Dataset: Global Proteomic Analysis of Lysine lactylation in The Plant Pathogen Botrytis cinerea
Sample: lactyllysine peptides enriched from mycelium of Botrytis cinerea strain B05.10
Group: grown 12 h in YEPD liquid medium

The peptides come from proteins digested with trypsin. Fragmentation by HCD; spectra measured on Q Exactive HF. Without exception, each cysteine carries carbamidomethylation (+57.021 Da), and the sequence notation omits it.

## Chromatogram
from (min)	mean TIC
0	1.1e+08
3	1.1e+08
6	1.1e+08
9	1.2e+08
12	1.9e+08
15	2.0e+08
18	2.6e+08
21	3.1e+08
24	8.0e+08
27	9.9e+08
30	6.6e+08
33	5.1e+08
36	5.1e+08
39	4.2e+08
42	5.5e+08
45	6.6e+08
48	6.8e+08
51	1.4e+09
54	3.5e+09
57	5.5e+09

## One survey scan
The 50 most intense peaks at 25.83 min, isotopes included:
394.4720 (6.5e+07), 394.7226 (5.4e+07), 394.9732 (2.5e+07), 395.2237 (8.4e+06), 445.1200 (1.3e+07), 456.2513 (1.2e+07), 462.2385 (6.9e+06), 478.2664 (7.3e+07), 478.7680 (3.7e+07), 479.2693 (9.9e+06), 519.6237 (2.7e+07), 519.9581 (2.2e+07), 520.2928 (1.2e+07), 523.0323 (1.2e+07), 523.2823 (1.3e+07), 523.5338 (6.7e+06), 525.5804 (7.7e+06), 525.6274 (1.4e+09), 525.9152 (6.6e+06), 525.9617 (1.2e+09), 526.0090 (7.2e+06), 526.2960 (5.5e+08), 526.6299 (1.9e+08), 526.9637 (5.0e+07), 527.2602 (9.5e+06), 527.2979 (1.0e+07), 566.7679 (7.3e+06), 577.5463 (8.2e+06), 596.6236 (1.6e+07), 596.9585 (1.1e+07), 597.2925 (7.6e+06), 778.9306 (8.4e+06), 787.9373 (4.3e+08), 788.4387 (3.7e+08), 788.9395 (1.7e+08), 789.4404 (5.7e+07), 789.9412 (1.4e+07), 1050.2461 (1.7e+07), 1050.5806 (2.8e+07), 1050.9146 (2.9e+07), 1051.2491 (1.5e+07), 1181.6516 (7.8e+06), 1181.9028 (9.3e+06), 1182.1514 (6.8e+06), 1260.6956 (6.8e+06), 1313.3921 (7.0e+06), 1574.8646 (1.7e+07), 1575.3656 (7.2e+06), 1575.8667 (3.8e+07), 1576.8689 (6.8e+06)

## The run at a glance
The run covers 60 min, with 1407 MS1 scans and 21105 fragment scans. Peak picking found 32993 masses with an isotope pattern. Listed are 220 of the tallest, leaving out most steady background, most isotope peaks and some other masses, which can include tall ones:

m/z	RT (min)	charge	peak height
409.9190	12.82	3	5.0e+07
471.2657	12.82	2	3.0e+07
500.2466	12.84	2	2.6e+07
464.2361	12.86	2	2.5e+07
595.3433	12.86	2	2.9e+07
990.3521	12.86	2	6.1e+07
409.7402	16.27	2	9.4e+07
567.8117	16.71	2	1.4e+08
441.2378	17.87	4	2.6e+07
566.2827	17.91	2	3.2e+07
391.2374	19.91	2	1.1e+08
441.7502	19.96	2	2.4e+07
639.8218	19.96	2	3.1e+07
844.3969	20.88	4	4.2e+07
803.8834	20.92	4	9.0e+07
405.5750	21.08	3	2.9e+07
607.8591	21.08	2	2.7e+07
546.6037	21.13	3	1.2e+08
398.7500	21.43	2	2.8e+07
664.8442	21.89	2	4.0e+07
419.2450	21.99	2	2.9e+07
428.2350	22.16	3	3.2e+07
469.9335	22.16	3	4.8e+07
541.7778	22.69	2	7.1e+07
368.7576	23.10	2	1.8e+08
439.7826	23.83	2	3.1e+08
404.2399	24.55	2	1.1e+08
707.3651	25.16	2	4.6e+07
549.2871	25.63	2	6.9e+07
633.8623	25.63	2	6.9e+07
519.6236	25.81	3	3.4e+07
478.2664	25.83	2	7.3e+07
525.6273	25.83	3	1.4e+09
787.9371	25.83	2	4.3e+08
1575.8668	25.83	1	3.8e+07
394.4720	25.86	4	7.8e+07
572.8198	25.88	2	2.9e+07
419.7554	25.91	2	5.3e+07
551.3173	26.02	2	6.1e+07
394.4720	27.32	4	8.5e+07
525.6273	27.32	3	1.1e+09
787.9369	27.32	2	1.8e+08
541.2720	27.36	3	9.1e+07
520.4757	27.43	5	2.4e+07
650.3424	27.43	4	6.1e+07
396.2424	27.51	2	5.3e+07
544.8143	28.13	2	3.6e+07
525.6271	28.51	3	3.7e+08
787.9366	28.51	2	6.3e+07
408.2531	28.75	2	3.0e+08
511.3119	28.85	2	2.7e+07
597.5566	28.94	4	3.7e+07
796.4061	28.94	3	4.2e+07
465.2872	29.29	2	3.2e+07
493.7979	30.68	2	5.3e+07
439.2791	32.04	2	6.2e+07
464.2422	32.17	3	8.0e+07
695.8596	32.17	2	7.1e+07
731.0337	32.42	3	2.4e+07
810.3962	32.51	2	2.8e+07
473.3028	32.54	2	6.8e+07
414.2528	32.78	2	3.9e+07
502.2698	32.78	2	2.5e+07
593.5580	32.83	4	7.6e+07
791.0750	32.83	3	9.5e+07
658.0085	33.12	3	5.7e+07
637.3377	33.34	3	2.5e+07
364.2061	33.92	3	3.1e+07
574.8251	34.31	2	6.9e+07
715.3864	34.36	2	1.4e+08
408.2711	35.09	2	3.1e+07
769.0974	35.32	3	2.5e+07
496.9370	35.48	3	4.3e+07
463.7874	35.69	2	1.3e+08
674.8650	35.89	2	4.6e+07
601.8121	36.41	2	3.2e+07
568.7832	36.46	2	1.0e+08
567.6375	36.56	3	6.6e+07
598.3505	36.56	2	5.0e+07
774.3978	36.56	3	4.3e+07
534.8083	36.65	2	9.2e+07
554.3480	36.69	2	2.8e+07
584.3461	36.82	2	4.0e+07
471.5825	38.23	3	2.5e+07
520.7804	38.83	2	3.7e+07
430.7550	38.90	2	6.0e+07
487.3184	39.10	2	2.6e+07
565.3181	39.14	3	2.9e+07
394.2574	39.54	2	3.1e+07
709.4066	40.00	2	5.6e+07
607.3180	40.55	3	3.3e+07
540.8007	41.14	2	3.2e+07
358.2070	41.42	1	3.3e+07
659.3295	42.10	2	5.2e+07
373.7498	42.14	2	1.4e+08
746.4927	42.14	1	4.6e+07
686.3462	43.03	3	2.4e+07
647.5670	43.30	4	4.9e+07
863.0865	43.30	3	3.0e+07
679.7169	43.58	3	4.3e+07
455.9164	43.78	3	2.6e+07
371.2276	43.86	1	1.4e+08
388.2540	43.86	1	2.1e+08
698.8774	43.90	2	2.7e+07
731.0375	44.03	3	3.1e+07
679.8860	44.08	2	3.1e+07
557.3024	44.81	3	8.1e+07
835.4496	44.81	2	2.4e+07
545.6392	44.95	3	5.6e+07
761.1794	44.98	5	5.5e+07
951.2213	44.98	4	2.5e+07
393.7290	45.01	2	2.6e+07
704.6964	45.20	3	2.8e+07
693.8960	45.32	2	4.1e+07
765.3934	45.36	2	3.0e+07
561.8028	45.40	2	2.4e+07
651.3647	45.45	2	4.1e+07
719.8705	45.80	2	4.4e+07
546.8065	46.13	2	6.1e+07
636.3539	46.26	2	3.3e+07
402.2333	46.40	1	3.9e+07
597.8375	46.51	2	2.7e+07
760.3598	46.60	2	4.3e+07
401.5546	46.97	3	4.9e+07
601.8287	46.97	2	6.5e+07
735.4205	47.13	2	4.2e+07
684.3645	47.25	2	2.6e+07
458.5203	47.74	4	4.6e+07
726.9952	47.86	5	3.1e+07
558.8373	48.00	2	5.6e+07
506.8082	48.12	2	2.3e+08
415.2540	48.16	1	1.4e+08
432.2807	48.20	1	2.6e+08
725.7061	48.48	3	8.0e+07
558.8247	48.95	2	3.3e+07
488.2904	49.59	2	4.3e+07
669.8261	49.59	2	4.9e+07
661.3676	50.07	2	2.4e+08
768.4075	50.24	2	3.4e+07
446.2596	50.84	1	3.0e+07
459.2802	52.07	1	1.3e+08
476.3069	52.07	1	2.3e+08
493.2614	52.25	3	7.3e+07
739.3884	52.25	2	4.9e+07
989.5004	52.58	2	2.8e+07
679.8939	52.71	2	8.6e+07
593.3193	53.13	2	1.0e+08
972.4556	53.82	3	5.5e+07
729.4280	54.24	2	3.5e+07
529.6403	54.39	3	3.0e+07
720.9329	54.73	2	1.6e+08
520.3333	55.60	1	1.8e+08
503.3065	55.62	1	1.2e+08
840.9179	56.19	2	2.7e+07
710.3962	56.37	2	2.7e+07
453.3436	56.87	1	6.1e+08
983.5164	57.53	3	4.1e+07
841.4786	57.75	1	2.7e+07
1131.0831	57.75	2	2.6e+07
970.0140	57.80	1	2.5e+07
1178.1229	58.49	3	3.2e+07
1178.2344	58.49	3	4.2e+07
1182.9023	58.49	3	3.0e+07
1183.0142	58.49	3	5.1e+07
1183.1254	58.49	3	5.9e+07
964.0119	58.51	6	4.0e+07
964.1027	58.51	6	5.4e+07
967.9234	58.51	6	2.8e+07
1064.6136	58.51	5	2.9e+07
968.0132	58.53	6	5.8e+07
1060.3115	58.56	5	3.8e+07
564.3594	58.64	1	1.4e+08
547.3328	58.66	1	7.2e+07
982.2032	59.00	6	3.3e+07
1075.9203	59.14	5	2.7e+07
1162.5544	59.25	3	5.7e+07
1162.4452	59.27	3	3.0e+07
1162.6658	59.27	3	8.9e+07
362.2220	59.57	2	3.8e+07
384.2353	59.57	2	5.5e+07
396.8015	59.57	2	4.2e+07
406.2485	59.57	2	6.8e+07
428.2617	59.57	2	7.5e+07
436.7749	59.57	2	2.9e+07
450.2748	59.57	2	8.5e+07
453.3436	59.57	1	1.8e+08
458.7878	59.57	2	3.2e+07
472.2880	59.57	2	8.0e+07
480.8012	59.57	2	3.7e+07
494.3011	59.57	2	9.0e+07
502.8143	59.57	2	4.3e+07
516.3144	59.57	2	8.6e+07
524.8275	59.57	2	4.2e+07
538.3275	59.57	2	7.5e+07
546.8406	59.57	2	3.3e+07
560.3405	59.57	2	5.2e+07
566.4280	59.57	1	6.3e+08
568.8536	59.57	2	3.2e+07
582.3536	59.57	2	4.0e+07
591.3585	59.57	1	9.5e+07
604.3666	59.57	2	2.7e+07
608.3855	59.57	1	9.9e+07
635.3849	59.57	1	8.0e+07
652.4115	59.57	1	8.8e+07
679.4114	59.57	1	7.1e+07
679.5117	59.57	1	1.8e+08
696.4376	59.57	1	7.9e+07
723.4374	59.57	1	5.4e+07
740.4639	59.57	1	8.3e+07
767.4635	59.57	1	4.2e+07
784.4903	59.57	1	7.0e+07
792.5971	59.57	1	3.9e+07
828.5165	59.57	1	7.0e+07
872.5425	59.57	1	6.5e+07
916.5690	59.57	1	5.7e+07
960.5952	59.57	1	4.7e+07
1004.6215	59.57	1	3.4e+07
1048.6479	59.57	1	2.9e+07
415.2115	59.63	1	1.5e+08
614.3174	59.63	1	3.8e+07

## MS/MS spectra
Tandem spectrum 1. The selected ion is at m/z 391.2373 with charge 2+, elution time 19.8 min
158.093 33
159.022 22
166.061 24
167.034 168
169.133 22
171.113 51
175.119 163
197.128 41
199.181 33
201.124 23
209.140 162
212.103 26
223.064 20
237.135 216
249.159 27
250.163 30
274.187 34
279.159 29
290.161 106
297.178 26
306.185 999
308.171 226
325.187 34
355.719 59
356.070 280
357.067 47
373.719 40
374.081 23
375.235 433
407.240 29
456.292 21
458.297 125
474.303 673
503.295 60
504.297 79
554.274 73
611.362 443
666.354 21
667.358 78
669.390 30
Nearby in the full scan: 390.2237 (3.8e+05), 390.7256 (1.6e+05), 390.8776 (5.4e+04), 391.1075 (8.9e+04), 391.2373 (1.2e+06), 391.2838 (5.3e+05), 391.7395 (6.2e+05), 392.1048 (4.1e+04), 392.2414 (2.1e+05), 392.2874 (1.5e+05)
Candidate peptides:
- AVHVTVR 0.99
Peak assignments: 175.12 (y1), 274.19 (y2), 375.24 (y3), 474.30 (y4), 611.36 (y5), 306.19 (y5^2), 355.72 (y6^2), 171.11 (b2), 308.17 (b3), 407.24 (b4), 158.09 (y1-NH3), 456.29 (y4-H2O), 297.18 (y5-H2O^2), 290.16 (b3-H2O), 201.12 (internal VT), 209.14 (internal VH-CO), 237.14 (internal VH)

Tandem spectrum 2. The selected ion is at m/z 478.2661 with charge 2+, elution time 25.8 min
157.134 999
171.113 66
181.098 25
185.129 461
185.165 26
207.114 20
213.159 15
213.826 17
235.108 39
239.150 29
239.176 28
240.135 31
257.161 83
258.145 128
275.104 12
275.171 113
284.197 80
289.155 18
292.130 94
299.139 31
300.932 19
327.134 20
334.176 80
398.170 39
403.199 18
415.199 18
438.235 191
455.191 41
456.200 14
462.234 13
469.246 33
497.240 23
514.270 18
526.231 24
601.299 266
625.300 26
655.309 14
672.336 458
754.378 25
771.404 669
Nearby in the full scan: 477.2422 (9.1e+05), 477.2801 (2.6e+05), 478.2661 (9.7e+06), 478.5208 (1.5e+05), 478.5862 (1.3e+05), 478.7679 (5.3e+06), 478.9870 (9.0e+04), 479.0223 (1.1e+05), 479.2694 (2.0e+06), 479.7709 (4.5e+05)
Candidate peptides:
- AIVAYYQK 0.85
- ALVAYYQK 0.10
Mass alone cannot separate the I and L versions.
Peak assignments (top candidate): 275.17 (y2), 438.24 (y3), 601.30 (y4), 672.34 (y5), 771.40 (y6), 185.13 (b2), 284.20 (b3), 257.16 (y2-H2O), 258.15 (y2-NH3), 655.31 (y5-NH3), 754.38 (y6-NH3), 157.13 (a2), 171.11 (internal VA), 185.17 (internal IV-CO), 207.11 (internal AY-CO), 213.16 (internal IV), 235.11 (internal AY), 292.13 (internal YQ), 299.14 (internal YY-CO), 327.13 (internal YY), 334.18 (internal VAY), 398.17 (internal AYY), 455.19 (internal YYQ), 497.24 (internal VAYY), 526.23 (internal AYYQ)

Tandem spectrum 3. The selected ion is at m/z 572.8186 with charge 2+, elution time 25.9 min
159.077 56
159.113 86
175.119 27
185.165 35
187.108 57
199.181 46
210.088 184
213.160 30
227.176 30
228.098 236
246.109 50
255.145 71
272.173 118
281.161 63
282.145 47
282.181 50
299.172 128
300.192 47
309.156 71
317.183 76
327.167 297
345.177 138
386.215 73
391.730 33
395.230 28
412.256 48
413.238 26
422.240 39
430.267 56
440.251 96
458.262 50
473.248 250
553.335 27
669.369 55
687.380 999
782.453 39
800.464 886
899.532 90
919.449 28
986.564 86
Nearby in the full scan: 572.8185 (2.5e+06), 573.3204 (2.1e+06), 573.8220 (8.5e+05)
Candidate peptides:
- GTSVILTSNPR 0.50
- GTSVIITSNPR 0.50
Mass alone cannot separate the I and L versions.
Peak assignments (top candidate): 175.12 (y1), 272.17 (y2), 386.22 (y3), 473.25 (y4), 687.38 (y6), 800.46 (y7), 899.53 (y8), 986.56 (y9), 159.08 (b2), 246.11 (b3), 345.18 (b4), 458.26 (b5), 255.15 (y2-NH3), 669.37 (y6-H2O), 782.45 (y7-H2O), 391.73 (y7-H2O^2), 228.10 (b3-H2O), 327.17 (b4-H2O), 440.25 (b5-H2O), 553.34 (b6-H2O), 317.18 (a4), 430.27 (a5), 159.11 (internal SV-CO), 185.17 (internal VI-CO), 187.11 (internal SV), 199.18 (internal IL-CO), 213.16 (internal VI), 227.18 (internal IL), 282.18 (internal SVI-H2O), 300.19 (internal SVI)

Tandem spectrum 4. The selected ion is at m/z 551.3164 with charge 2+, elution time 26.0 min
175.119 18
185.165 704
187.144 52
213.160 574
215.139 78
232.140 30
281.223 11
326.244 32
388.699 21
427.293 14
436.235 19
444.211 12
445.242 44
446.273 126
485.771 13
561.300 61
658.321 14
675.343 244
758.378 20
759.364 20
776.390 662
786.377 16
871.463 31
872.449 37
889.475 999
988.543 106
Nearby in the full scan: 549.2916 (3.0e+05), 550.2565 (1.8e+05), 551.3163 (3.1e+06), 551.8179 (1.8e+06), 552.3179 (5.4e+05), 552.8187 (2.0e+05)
Candidate peptides:
- IVITNDK[hydroxyisobutyryl]GR 0.90
Peak assignments: 175.12 (y1), 232.14 (y2), 446.27 (y3), 561.30 (y4), 675.34 (y5), 776.39 (y6), 388.70 (y6^2), 889.48 (y7), 445.24 (y7^2), 988.54 (y8), 213.16 (b2), 326.24 (b3), 427.29 (b4), 658.32 (y5-NH3), 758.38 (y6-H2O), 759.36 (y6-NH3), 871.46 (y7-H2O), 872.45 (y7-NH3), 436.24 (y7-H2O^2), 485.77 (y8-H2O^2), 185.17 (a2), 187.14 (internal IT-CO), 215.14 (internal IT), 444.21 (internal NDK[hydroxyisobutyryl])

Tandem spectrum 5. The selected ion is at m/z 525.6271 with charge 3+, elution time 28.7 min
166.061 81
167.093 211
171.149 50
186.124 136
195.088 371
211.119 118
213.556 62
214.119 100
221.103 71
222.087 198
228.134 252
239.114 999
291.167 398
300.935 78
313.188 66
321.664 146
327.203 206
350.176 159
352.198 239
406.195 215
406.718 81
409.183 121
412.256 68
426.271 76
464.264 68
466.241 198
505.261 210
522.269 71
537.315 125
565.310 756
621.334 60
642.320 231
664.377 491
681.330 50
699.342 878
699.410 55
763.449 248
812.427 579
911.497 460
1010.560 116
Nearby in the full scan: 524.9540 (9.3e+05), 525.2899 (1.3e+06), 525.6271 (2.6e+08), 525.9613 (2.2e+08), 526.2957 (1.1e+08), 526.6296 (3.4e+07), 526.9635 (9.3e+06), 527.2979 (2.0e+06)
Candidate peptides:
- THINVVVIGHVDSGK 0.99
Peak assignments: 291.17 (y3), 406.20 (y4), 505.26 (y5), 642.32 (y6), 321.66 (y6^2), 699.34 (y7), 350.18 (y7^2), 812.43 (y8), 406.72 (y8^2), 911.50 (y9), 1010.56 (y10), 239.11 (b2), 352.20 (b3), 466.24 (b4), 565.31 (b5), 664.38 (b6), 763.45 (b7), 186.12 (y2-H2O), 195.09 (y4-NH3^2), 681.33 (y7-H2O), 221.10 (b2-H2O), 211.12 (a2), 537.32 (a5), 214.12 (internal NV), 228.13 (internal IN), 313.19 (internal NVV), 327.20 (internal INV), 409.18 (internal GHVD), 412.26 (internal NVVV), 426.27 (internal INVV), 464.26 (internal HINV)

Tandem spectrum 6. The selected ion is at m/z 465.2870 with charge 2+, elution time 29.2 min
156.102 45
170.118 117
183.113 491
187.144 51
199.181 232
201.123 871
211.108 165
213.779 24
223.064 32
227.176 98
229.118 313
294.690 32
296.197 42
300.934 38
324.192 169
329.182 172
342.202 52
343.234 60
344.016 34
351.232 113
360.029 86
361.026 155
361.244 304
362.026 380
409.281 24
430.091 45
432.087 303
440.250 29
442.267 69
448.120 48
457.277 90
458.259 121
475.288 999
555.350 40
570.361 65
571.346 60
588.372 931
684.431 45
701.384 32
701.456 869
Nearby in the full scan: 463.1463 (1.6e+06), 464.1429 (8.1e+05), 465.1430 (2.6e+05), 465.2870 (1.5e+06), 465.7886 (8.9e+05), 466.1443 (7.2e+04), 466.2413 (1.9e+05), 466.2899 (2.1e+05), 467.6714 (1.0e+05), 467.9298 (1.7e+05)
Candidate peptides:
- EVLLNK[hydroxyisobutyryl]K 0.40
- EVILNK[hydroxyisobutyryl]K 0.40
- EVLLNKK[hydroxyisobutyryl] 0.05
Peak assignments (top candidate): 361.24 (y2), 475.29 (y3), 588.37 (y4), 294.69 (y4^2), 701.46 (y5), 351.23 (y5^2), 229.12 (b2), 342.20 (b3), 343.23 (y2-H2O), 457.28 (y3-H2O), 458.26 (y3-NH3), 570.36 (y4-H2O), 571.35 (y4-NH3), 684.43 (y5-NH3), 211.11 (b2-H2O), 324.19 (b3-H2O), 201.12 (a2), 199.18 (internal LL-CO), 227.18 (internal LL), 329.18 (internal NK[hydroxyisobutyryl]), 442.27 (internal LNK[hydroxyisobutyryl]), 555.35 (internal LLNK[hydroxyisobutyryl])

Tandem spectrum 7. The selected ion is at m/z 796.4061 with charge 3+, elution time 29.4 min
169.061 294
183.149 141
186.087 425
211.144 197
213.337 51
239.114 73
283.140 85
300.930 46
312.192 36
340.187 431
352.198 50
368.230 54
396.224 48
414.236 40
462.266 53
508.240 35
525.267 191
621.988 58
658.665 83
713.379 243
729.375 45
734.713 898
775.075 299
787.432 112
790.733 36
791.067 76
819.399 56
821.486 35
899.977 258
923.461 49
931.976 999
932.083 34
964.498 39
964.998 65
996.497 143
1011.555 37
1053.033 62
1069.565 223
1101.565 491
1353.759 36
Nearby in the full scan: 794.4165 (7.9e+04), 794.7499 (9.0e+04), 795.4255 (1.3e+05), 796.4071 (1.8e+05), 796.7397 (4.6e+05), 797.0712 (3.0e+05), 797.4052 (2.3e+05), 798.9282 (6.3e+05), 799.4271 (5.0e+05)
Candidate peptides:
- GQPLEPKVYTM[Oxidation]GPPREELSSR 0.90
Peak assignments: 462.27 (y4), 819.40 (y14^2), 931.98 (y16^2), 996.50 (y17^2), 1053.03 (y18^2), 1101.57 (y19^2), 734.71 (y19^3), 186.09 (b2), 283.14 (b3), 396.22 (b4), 525.27 (b5), 899.98 (y16-CH4SO^2), 923.46 (y16-NH3^2), 964.50 (y17-CH4SO^2), 1069.57 (y19-CH4SO^2), 169.06 (b2-NH3), 508.24 (b5-NH3), 368.23 (a4), 775.08 (p-CH4SO^3), 790.73 (p-NH3^3), 183.15 (internal PL-CO), 211.14 (internal PL), 340.19 (internal PLE), 791.07 (p-NH3^3 isotope), 965.00 (y17-CH4SO^2 isotope)

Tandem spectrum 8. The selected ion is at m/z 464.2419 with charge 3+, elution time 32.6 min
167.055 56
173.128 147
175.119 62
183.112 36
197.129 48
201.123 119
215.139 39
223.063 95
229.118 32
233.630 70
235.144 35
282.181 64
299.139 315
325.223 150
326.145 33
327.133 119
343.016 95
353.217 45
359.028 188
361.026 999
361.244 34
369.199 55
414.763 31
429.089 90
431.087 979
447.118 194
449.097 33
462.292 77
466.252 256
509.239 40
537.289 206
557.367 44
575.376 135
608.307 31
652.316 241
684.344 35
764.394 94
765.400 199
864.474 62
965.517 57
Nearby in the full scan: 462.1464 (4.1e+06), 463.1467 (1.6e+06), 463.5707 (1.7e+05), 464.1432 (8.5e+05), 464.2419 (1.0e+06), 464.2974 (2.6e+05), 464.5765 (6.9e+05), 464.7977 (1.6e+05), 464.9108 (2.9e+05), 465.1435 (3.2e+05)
Candidate peptides:
- YYVTVIDAPGHR 0.99
Peak assignments: 175.12 (y1), 369.20 (y3), 466.25 (y4), 233.63 (y4^2), 537.29 (y5), 652.32 (y6), 765.40 (y7), 864.47 (y8), 965.52 (y9), 327.13 (b2), 509.24 (b4-H2O), 608.31 (b5-H2O), 299.14 (a2)

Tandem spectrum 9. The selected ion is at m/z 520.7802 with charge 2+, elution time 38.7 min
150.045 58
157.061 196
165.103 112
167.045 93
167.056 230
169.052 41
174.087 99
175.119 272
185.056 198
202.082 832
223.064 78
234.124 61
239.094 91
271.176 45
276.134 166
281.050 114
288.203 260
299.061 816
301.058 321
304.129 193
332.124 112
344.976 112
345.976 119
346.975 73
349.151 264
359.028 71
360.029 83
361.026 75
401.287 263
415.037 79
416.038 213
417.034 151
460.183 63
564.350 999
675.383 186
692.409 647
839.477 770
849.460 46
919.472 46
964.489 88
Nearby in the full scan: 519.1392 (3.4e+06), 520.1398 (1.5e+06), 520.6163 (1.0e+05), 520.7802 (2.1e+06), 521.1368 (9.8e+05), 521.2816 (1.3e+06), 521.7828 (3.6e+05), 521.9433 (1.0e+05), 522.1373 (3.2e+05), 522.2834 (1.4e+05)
Candidate peptides:
- SNFQYILR 0.99
Peak assignments: 175.12 (y1), 288.20 (y2), 401.29 (y3), 564.35 (y4), 692.41 (y5), 839.48 (y6), 202.08 (b2), 349.15 (b3), 271.18 (y2-NH3), 675.38 (y5-NH3), 185.06 (b2-NH3), 332.12 (b3-NH3), 460.18 (b4-NH3), 174.09 (a2), 276.13 (internal FQ)

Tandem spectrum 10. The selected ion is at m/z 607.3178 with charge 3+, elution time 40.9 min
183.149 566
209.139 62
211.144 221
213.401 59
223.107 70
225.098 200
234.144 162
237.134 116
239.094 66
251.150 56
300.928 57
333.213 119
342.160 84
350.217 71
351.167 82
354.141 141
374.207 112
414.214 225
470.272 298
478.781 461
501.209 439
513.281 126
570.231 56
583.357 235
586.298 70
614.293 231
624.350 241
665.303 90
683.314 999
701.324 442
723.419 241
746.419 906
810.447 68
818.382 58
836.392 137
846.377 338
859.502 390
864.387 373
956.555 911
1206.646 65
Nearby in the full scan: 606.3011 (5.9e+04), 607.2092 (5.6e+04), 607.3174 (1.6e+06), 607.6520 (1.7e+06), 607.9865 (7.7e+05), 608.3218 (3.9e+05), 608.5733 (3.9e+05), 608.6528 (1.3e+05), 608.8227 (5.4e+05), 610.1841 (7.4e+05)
Candidate peptides:
- HSEFISYPIYLHVSK 0.99
Peak assignments: 234.14 (y2), 333.21 (y3), 470.27 (y4), 583.36 (y5), 746.42 (y6), 859.50 (y7), 956.56 (y8), 478.78 (y8^2), 1206.65 (y10), 225.10 (b2), 354.14 (b3), 501.21 (b4), 614.29 (b5), 701.32 (b6), 351.17 (b6^2), 864.39 (b7), 683.31 (b6-H2O), 342.16 (b6-H2O^2), 846.38 (b7-H2O), 586.30 (a5), 836.39 (a7), 183.15 (internal PI-CO), 209.14 (internal HV-CO), 211.14 (internal PI), 237.13 (internal HV), 251.15 (internal LH), 350.22 (internal LHV), 374.21 (internal YPI), 414.21 (internal YLH), 513.28 (internal YLHV), 624.35 (internal PIYLH), 723.42 (internal PIYLHV)

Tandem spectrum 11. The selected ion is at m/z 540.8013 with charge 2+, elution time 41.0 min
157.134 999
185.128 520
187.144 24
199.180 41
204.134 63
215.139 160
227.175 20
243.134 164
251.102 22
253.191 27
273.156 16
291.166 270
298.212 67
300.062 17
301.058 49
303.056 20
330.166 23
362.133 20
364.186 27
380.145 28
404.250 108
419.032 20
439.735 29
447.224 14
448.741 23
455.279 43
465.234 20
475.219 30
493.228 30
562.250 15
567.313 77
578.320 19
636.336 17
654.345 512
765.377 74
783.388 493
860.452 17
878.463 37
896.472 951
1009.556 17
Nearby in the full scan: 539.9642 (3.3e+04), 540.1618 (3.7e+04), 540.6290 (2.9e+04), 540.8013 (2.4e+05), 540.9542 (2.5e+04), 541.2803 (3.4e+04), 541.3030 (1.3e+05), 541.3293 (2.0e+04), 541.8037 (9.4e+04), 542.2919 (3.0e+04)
Candidate peptides:
- AILESYLSGK 0.85
- AIIESYLSGK 0.10
Mass alone cannot separate the I and L versions.
Peak assignments (top candidate): 204.13 (y2), 291.17 (y3), 404.25 (y4), 567.31 (y5), 654.35 (y6), 783.39 (y7), 896.47 (y8), 448.74 (y8^2), 1009.56 (y9), 185.13 (b2), 298.21 (b3), 273.16 (y3-H2O), 636.34 (y6-H2O), 765.38 (y7-H2O), 878.46 (y8-H2O), 439.74 (y8-H2O^2), 157.13 (a2), 199.18 (internal IL-CO), 215.14 (internal LE-CO), 227.18 (internal IL), 243.13 (internal LE), 251.10 (internal SY), 330.17 (internal LES), 362.13 (internal ESY-H2O), 364.19 (internal SYL), 380.15 (internal ESY), 493.23 (internal LESY)

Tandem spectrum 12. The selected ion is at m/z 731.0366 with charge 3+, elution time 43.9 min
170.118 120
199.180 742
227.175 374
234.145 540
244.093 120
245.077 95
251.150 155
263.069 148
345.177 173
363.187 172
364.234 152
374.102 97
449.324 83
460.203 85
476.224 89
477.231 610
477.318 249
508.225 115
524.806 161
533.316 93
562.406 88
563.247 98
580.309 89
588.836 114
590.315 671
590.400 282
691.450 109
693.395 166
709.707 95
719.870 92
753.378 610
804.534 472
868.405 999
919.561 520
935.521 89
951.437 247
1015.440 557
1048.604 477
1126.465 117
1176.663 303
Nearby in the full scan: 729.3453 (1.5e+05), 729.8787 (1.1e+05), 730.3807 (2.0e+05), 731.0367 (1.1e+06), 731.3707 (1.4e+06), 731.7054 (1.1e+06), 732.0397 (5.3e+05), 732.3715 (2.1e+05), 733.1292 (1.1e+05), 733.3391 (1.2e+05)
Candidate peptides:
- IILHLK[hydroxyisobutyryl]DEQM[Oxidation]DYLNESK 0.90
Peak assignments: 234.15 (y2), 363.19 (y3), 477.23 (y4), 590.32 (y5), 753.38 (y6), 868.41 (y7), 1015.44 (y8), 508.23 (y8^2), 227.18 (b2), 477.32 (b4), 590.40 (b5), 804.53 (b6), 919.56 (b7), 1048.60 (b8), 524.81 (b8^2), 1176.66 (b9), 588.84 (b9^2), 719.87 (b11^2), 345.18 (y3-H2O), 460.20 (y4-NH3), 951.44 (y8-CH4SO), 476.22 (y8-CH4SO^2), 1126.47 (y9-NH3), 563.25 (y9-H2O^2), 199.18 (a2), 449.32 (a4), 562.41 (a5), 709.71 (p-CH4SO^3), 244.09 (internal NE), 245.08 (internal DE), 251.15 (internal LH), 263.07 (internal M[Oxidation]D), 364.23 (internal ILH), 580.31 (internal HLK[hydroxyisobutyryl]D)

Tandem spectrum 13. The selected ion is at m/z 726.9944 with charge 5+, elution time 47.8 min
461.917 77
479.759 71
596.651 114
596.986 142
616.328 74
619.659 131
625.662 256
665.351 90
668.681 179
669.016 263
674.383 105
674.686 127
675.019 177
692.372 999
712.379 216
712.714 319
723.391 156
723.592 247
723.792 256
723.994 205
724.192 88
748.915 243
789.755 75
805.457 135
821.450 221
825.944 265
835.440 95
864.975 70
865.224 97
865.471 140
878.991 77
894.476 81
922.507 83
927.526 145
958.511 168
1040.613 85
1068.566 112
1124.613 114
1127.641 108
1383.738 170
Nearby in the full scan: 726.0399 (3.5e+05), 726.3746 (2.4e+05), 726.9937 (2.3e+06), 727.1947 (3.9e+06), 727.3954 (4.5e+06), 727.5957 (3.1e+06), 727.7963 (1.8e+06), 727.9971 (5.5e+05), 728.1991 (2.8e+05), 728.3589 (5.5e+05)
Candidate peptides:
- SSSSLRPLVLSHGSLEHSFLIPTNIHFQASQIK 0.90
Peak assignments: 674.38 (y6), 821.45 (y7), 958.51 (y8), 479.76 (y8^2), 1383.74 (y12), 692.37 (y12^2), 461.92 (y12^3), 748.92 (y13^2), 805.46 (y14^2), 878.99 (y15^2), 922.51 (y16^2), 789.76 (y21^3), 835.44 (y22^3), 927.53 (b9), 1040.61 (b10), 1127.64 (b11), 825.94 (b16^2), 894.48 (b17^2), 596.65 (b17^3), 625.66 (b18^3), 674.69 (b19^3), 712.38 (b20^3), 1124.61 (b21^2), 723.39 (p-H2O^5), 723.59 (p-NH3^5), 596.99 (b17^3 isotope), 675.02 (b19^3 isotope), 712.71 (b20^3 isotope), 723.79 (p-NH3^5 isotope), 723.99 (p-NH3^5 2nd isotope), 724.19 (p-NH3^5 3rd isotope)

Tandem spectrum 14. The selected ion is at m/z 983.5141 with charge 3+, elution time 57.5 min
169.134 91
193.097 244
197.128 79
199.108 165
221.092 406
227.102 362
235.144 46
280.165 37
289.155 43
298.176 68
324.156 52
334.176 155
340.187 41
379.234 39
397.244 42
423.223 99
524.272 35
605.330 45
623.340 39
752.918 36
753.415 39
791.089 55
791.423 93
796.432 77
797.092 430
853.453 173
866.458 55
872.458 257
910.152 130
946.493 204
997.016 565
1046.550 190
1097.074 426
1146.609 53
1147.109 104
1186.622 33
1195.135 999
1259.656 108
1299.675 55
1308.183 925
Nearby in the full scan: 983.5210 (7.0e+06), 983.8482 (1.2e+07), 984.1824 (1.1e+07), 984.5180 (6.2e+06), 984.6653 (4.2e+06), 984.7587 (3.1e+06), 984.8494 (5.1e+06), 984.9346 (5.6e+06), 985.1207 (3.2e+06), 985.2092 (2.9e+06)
Candidate peptides:
- GYLPEPVTVTWNSGTLTNGVRTFPSVR 0.99
Peak assignments: 752.92 (y14^2), 796.43 (y15^2), 853.45 (y16^2), 946.49 (y17^2), 997.02 (y18^2), 1046.55 (y19^2), 1097.07 (y20^2), 1146.61 (y21^2), 1195.14 (y22^2), 1259.66 (y23^2), 1308.18 (y24^2), 872.46 (y24^3), 910.15 (y25^3), 221.09 (b2), 334.18 (b3), 1186.62 (y22-NH3^2), 1299.68 (y24-NH3^2), 193.10 (a2), 169.13 (internal PV-CO), 197.13 (internal PV), 199.11 (internal PE-CO), 227.10 (internal PE), 280.17 (internal PVT-H2O), 298.18 (internal PVT), 324.16 (internal PEP), 340.19 (internal LPE), 397.24 (internal PVTV), 423.22 (internal PEPV), 524.27 (internal PEPVT), 623.34 (internal PEPVTV), 753.42 (y14^2 isotope), 1147.11 (y21^2 isotope)

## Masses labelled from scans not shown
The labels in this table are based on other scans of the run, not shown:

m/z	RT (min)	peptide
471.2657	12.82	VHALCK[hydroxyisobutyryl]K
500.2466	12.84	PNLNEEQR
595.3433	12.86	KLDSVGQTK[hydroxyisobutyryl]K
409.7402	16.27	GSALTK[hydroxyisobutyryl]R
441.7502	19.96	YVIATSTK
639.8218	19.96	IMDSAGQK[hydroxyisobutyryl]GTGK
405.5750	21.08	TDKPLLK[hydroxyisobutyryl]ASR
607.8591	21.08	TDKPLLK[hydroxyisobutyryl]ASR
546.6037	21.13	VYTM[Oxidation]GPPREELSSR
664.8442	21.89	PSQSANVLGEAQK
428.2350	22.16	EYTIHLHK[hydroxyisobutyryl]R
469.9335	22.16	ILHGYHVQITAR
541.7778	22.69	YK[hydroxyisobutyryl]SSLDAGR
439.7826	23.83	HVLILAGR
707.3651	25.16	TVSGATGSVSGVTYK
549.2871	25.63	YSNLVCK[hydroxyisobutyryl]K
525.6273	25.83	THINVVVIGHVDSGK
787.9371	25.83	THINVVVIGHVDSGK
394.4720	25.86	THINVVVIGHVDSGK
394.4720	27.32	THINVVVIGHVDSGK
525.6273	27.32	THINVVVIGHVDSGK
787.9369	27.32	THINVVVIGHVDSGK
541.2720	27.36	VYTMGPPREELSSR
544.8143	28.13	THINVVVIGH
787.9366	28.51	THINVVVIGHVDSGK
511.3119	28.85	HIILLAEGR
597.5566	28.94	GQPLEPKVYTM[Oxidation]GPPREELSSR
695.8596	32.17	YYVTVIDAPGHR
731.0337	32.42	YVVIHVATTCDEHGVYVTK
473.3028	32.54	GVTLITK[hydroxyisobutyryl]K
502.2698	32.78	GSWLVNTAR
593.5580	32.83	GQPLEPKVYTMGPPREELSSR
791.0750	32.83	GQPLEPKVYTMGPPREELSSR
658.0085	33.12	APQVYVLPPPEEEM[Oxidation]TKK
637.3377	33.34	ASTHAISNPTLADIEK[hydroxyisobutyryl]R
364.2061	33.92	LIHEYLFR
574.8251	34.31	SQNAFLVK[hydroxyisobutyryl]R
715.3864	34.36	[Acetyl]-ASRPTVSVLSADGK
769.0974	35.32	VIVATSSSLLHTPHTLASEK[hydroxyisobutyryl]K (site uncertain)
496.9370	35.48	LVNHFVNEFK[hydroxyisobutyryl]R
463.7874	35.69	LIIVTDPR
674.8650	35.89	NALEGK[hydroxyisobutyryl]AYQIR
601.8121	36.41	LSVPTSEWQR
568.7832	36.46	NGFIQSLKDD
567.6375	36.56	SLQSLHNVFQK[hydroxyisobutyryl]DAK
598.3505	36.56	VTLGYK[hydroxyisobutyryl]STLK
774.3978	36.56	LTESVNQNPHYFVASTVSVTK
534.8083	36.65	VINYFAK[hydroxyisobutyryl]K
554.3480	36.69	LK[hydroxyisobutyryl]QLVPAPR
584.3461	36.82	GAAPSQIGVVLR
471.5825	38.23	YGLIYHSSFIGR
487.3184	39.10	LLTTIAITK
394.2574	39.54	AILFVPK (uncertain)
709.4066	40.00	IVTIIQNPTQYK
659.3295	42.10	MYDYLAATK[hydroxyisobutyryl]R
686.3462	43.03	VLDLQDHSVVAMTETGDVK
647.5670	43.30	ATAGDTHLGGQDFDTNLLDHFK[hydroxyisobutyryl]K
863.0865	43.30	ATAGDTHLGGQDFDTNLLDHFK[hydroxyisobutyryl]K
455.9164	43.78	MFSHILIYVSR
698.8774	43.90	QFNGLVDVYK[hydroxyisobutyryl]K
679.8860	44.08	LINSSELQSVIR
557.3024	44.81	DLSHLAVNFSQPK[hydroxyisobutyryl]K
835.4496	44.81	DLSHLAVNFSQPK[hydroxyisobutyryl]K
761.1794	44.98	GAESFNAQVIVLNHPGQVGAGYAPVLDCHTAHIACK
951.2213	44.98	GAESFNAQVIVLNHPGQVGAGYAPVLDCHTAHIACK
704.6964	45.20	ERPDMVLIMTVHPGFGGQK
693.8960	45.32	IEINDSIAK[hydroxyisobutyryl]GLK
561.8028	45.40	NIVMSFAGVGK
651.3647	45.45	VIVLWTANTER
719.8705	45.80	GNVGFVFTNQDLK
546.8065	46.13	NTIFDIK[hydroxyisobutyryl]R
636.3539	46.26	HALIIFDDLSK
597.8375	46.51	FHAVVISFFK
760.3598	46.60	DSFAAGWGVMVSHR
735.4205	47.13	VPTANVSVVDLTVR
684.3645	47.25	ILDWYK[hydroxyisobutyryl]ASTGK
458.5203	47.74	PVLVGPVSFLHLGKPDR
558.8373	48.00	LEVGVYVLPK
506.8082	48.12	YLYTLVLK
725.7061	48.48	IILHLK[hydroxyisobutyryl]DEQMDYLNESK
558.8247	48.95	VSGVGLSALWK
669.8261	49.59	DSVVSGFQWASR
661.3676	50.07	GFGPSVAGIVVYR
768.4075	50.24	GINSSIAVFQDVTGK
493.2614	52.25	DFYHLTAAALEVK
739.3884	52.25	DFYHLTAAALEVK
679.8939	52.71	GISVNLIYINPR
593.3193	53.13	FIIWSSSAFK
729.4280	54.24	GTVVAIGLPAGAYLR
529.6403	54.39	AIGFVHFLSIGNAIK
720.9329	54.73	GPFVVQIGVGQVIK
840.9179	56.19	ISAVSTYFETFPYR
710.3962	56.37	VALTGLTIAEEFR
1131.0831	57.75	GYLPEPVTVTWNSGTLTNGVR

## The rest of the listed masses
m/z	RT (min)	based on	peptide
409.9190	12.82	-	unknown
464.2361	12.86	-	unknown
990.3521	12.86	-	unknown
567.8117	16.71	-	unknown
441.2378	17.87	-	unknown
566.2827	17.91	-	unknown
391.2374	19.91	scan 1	AVHVTVR
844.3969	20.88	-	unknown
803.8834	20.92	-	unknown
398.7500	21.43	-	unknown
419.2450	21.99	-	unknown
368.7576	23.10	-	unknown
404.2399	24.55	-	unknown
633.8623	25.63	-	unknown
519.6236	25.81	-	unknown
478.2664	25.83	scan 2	AIVAYYQK
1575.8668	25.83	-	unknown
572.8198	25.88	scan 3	GTSVILTSNPR (I or L uncertain)
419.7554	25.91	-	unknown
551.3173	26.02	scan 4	IVITNDK[hydroxyisobutyryl]GR
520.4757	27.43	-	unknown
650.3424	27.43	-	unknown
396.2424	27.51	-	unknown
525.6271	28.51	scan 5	THINVVVIGHVDSGK
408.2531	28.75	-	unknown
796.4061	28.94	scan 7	GQPLEPKVYTM[Oxidation]GPPREELSSR
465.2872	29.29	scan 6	EVLLNK[hydroxyisobutyryl]K (site uncertain)
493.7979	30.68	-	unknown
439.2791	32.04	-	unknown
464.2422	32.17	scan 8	YYVTVIDAPGHR
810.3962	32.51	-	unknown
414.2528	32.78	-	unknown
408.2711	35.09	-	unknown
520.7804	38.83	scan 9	SNFQYILR
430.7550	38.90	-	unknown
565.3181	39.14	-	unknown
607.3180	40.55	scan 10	HSEFISYPIYLHVSK
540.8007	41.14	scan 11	AILESYLSGK
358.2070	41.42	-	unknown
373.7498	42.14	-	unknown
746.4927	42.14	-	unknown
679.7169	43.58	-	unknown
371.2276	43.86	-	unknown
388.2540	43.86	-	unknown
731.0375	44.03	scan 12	IILHLK[hydroxyisobutyryl]DEQM[Oxidation]DYLNESK
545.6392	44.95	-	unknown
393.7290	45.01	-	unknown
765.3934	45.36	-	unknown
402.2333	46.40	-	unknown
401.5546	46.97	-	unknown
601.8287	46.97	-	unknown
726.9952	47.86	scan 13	SSSSLRPLVLSHGSLEHSFLIPTNIHFQASQIK
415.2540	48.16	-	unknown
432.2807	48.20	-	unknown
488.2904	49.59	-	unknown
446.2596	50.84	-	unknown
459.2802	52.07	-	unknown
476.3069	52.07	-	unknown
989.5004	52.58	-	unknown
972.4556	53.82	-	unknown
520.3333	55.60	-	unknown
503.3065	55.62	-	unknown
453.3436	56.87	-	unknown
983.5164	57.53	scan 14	GYLPEPVTVTWNSGTLTNGVRTFPSVR
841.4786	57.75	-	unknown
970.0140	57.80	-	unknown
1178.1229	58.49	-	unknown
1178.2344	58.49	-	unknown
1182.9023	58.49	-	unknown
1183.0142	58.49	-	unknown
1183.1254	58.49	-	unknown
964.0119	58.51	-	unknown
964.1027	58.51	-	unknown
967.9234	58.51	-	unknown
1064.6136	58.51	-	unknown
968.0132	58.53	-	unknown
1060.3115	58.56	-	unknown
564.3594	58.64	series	probably an ethoxylated polymer, in a series 44.026 Da apart in neutral mass
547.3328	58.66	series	probably an ethoxylated polymer, in a series 44.026 Da apart in neutral mass
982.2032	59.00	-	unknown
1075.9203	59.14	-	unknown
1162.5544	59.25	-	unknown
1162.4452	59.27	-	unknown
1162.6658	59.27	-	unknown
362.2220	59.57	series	probably an ethoxylated polymer, in a series 44.026 Da apart in neutral mass
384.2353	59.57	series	probably an ethoxylated polymer, in a series 44.026 Da apart in neutral mass
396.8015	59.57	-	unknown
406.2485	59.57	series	probably an ethoxylated polymer, in a series 44.026 Da apart in neutral mass
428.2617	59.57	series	probably an ethoxylated polymer, in a series 44.026 Da apart in neutral mass
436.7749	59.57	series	probably an ethoxylated polymer, in a series 44.026 Da apart in neutral mass
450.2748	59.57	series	probably an ethoxylated polymer, in a series 44.026 Da apart in neutral mass
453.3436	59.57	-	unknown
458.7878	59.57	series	probably an ethoxylated polymer, in a series 44.026 Da apart in neutral mass
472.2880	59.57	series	probably an ethoxylated polymer, in a series 44.026 Da apart in neutral mass
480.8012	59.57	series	probably an ethoxylated polymer, in a series 44.026 Da apart in neutral mass
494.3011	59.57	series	probably an ethoxylated polymer, in a series 44.026 Da apart in neutral mass
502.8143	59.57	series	probably an ethoxylated polymer, in a series 44.026 Da apart in neutral mass
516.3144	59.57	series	probably an ethoxylated polymer, in a series 44.026 Da apart in neutral mass
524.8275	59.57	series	probably an ethoxylated polymer, in a series 44.026 Da apart in neutral mass
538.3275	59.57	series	probably an ethoxylated polymer, in a series 44.026 Da apart in neutral mass
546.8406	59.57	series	probably an ethoxylated polymer, in a series 44.026 Da apart in neutral mass
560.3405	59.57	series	probably an ethoxylated polymer, in a series 44.026 Da apart in neutral mass
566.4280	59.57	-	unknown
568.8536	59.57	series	probably an ethoxylated polymer, in a series 44.026 Da apart in neutral mass
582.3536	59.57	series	probably an ethoxylated polymer, in a series 44.026 Da apart in neutral mass
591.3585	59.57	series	probably an ethoxylated polymer, in a series 44.026 Da apart in neutral mass
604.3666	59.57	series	probably an ethoxylated polymer, in a series 44.026 Da apart in neutral mass
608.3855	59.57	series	probably an ethoxylated polymer, in a series 44.026 Da apart in neutral mass
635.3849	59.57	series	probably an ethoxylated polymer, in a series 44.026 Da apart in neutral mass
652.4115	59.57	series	probably an ethoxylated polymer, in a series 44.026 Da apart in neutral mass
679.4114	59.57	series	probably an ethoxylated polymer, in a series 44.026 Da apart in neutral mass
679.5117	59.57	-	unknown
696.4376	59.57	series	probably an ethoxylated polymer, in a series 44.026 Da apart in neutral mass
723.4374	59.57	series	probably an ethoxylated polymer, in a series 44.026 Da apart in neutral mass
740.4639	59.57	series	probably an ethoxylated polymer, in a series 44.026 Da apart in neutral mass
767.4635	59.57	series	probably an ethoxylated polymer, in a series 44.026 Da apart in neutral mass
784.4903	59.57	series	probably an ethoxylated polymer, in a series 44.026 Da apart in neutral mass
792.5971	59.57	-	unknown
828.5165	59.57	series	probably an ethoxylated polymer, in a series 44.026 Da apart in neutral mass
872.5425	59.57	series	probably an ethoxylated polymer, in a series 44.026 Da apart in neutral mass
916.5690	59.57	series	probably an ethoxylated polymer, in a series 44.026 Da apart in neutral mass
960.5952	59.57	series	probably an ethoxylated polymer, in a series 44.026 Da apart in neutral mass
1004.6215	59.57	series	probably an ethoxylated polymer, in a series 44.026 Da apart in neutral mass
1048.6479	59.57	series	probably an ethoxylated polymer, in a series 44.026 Da apart in neutral mass
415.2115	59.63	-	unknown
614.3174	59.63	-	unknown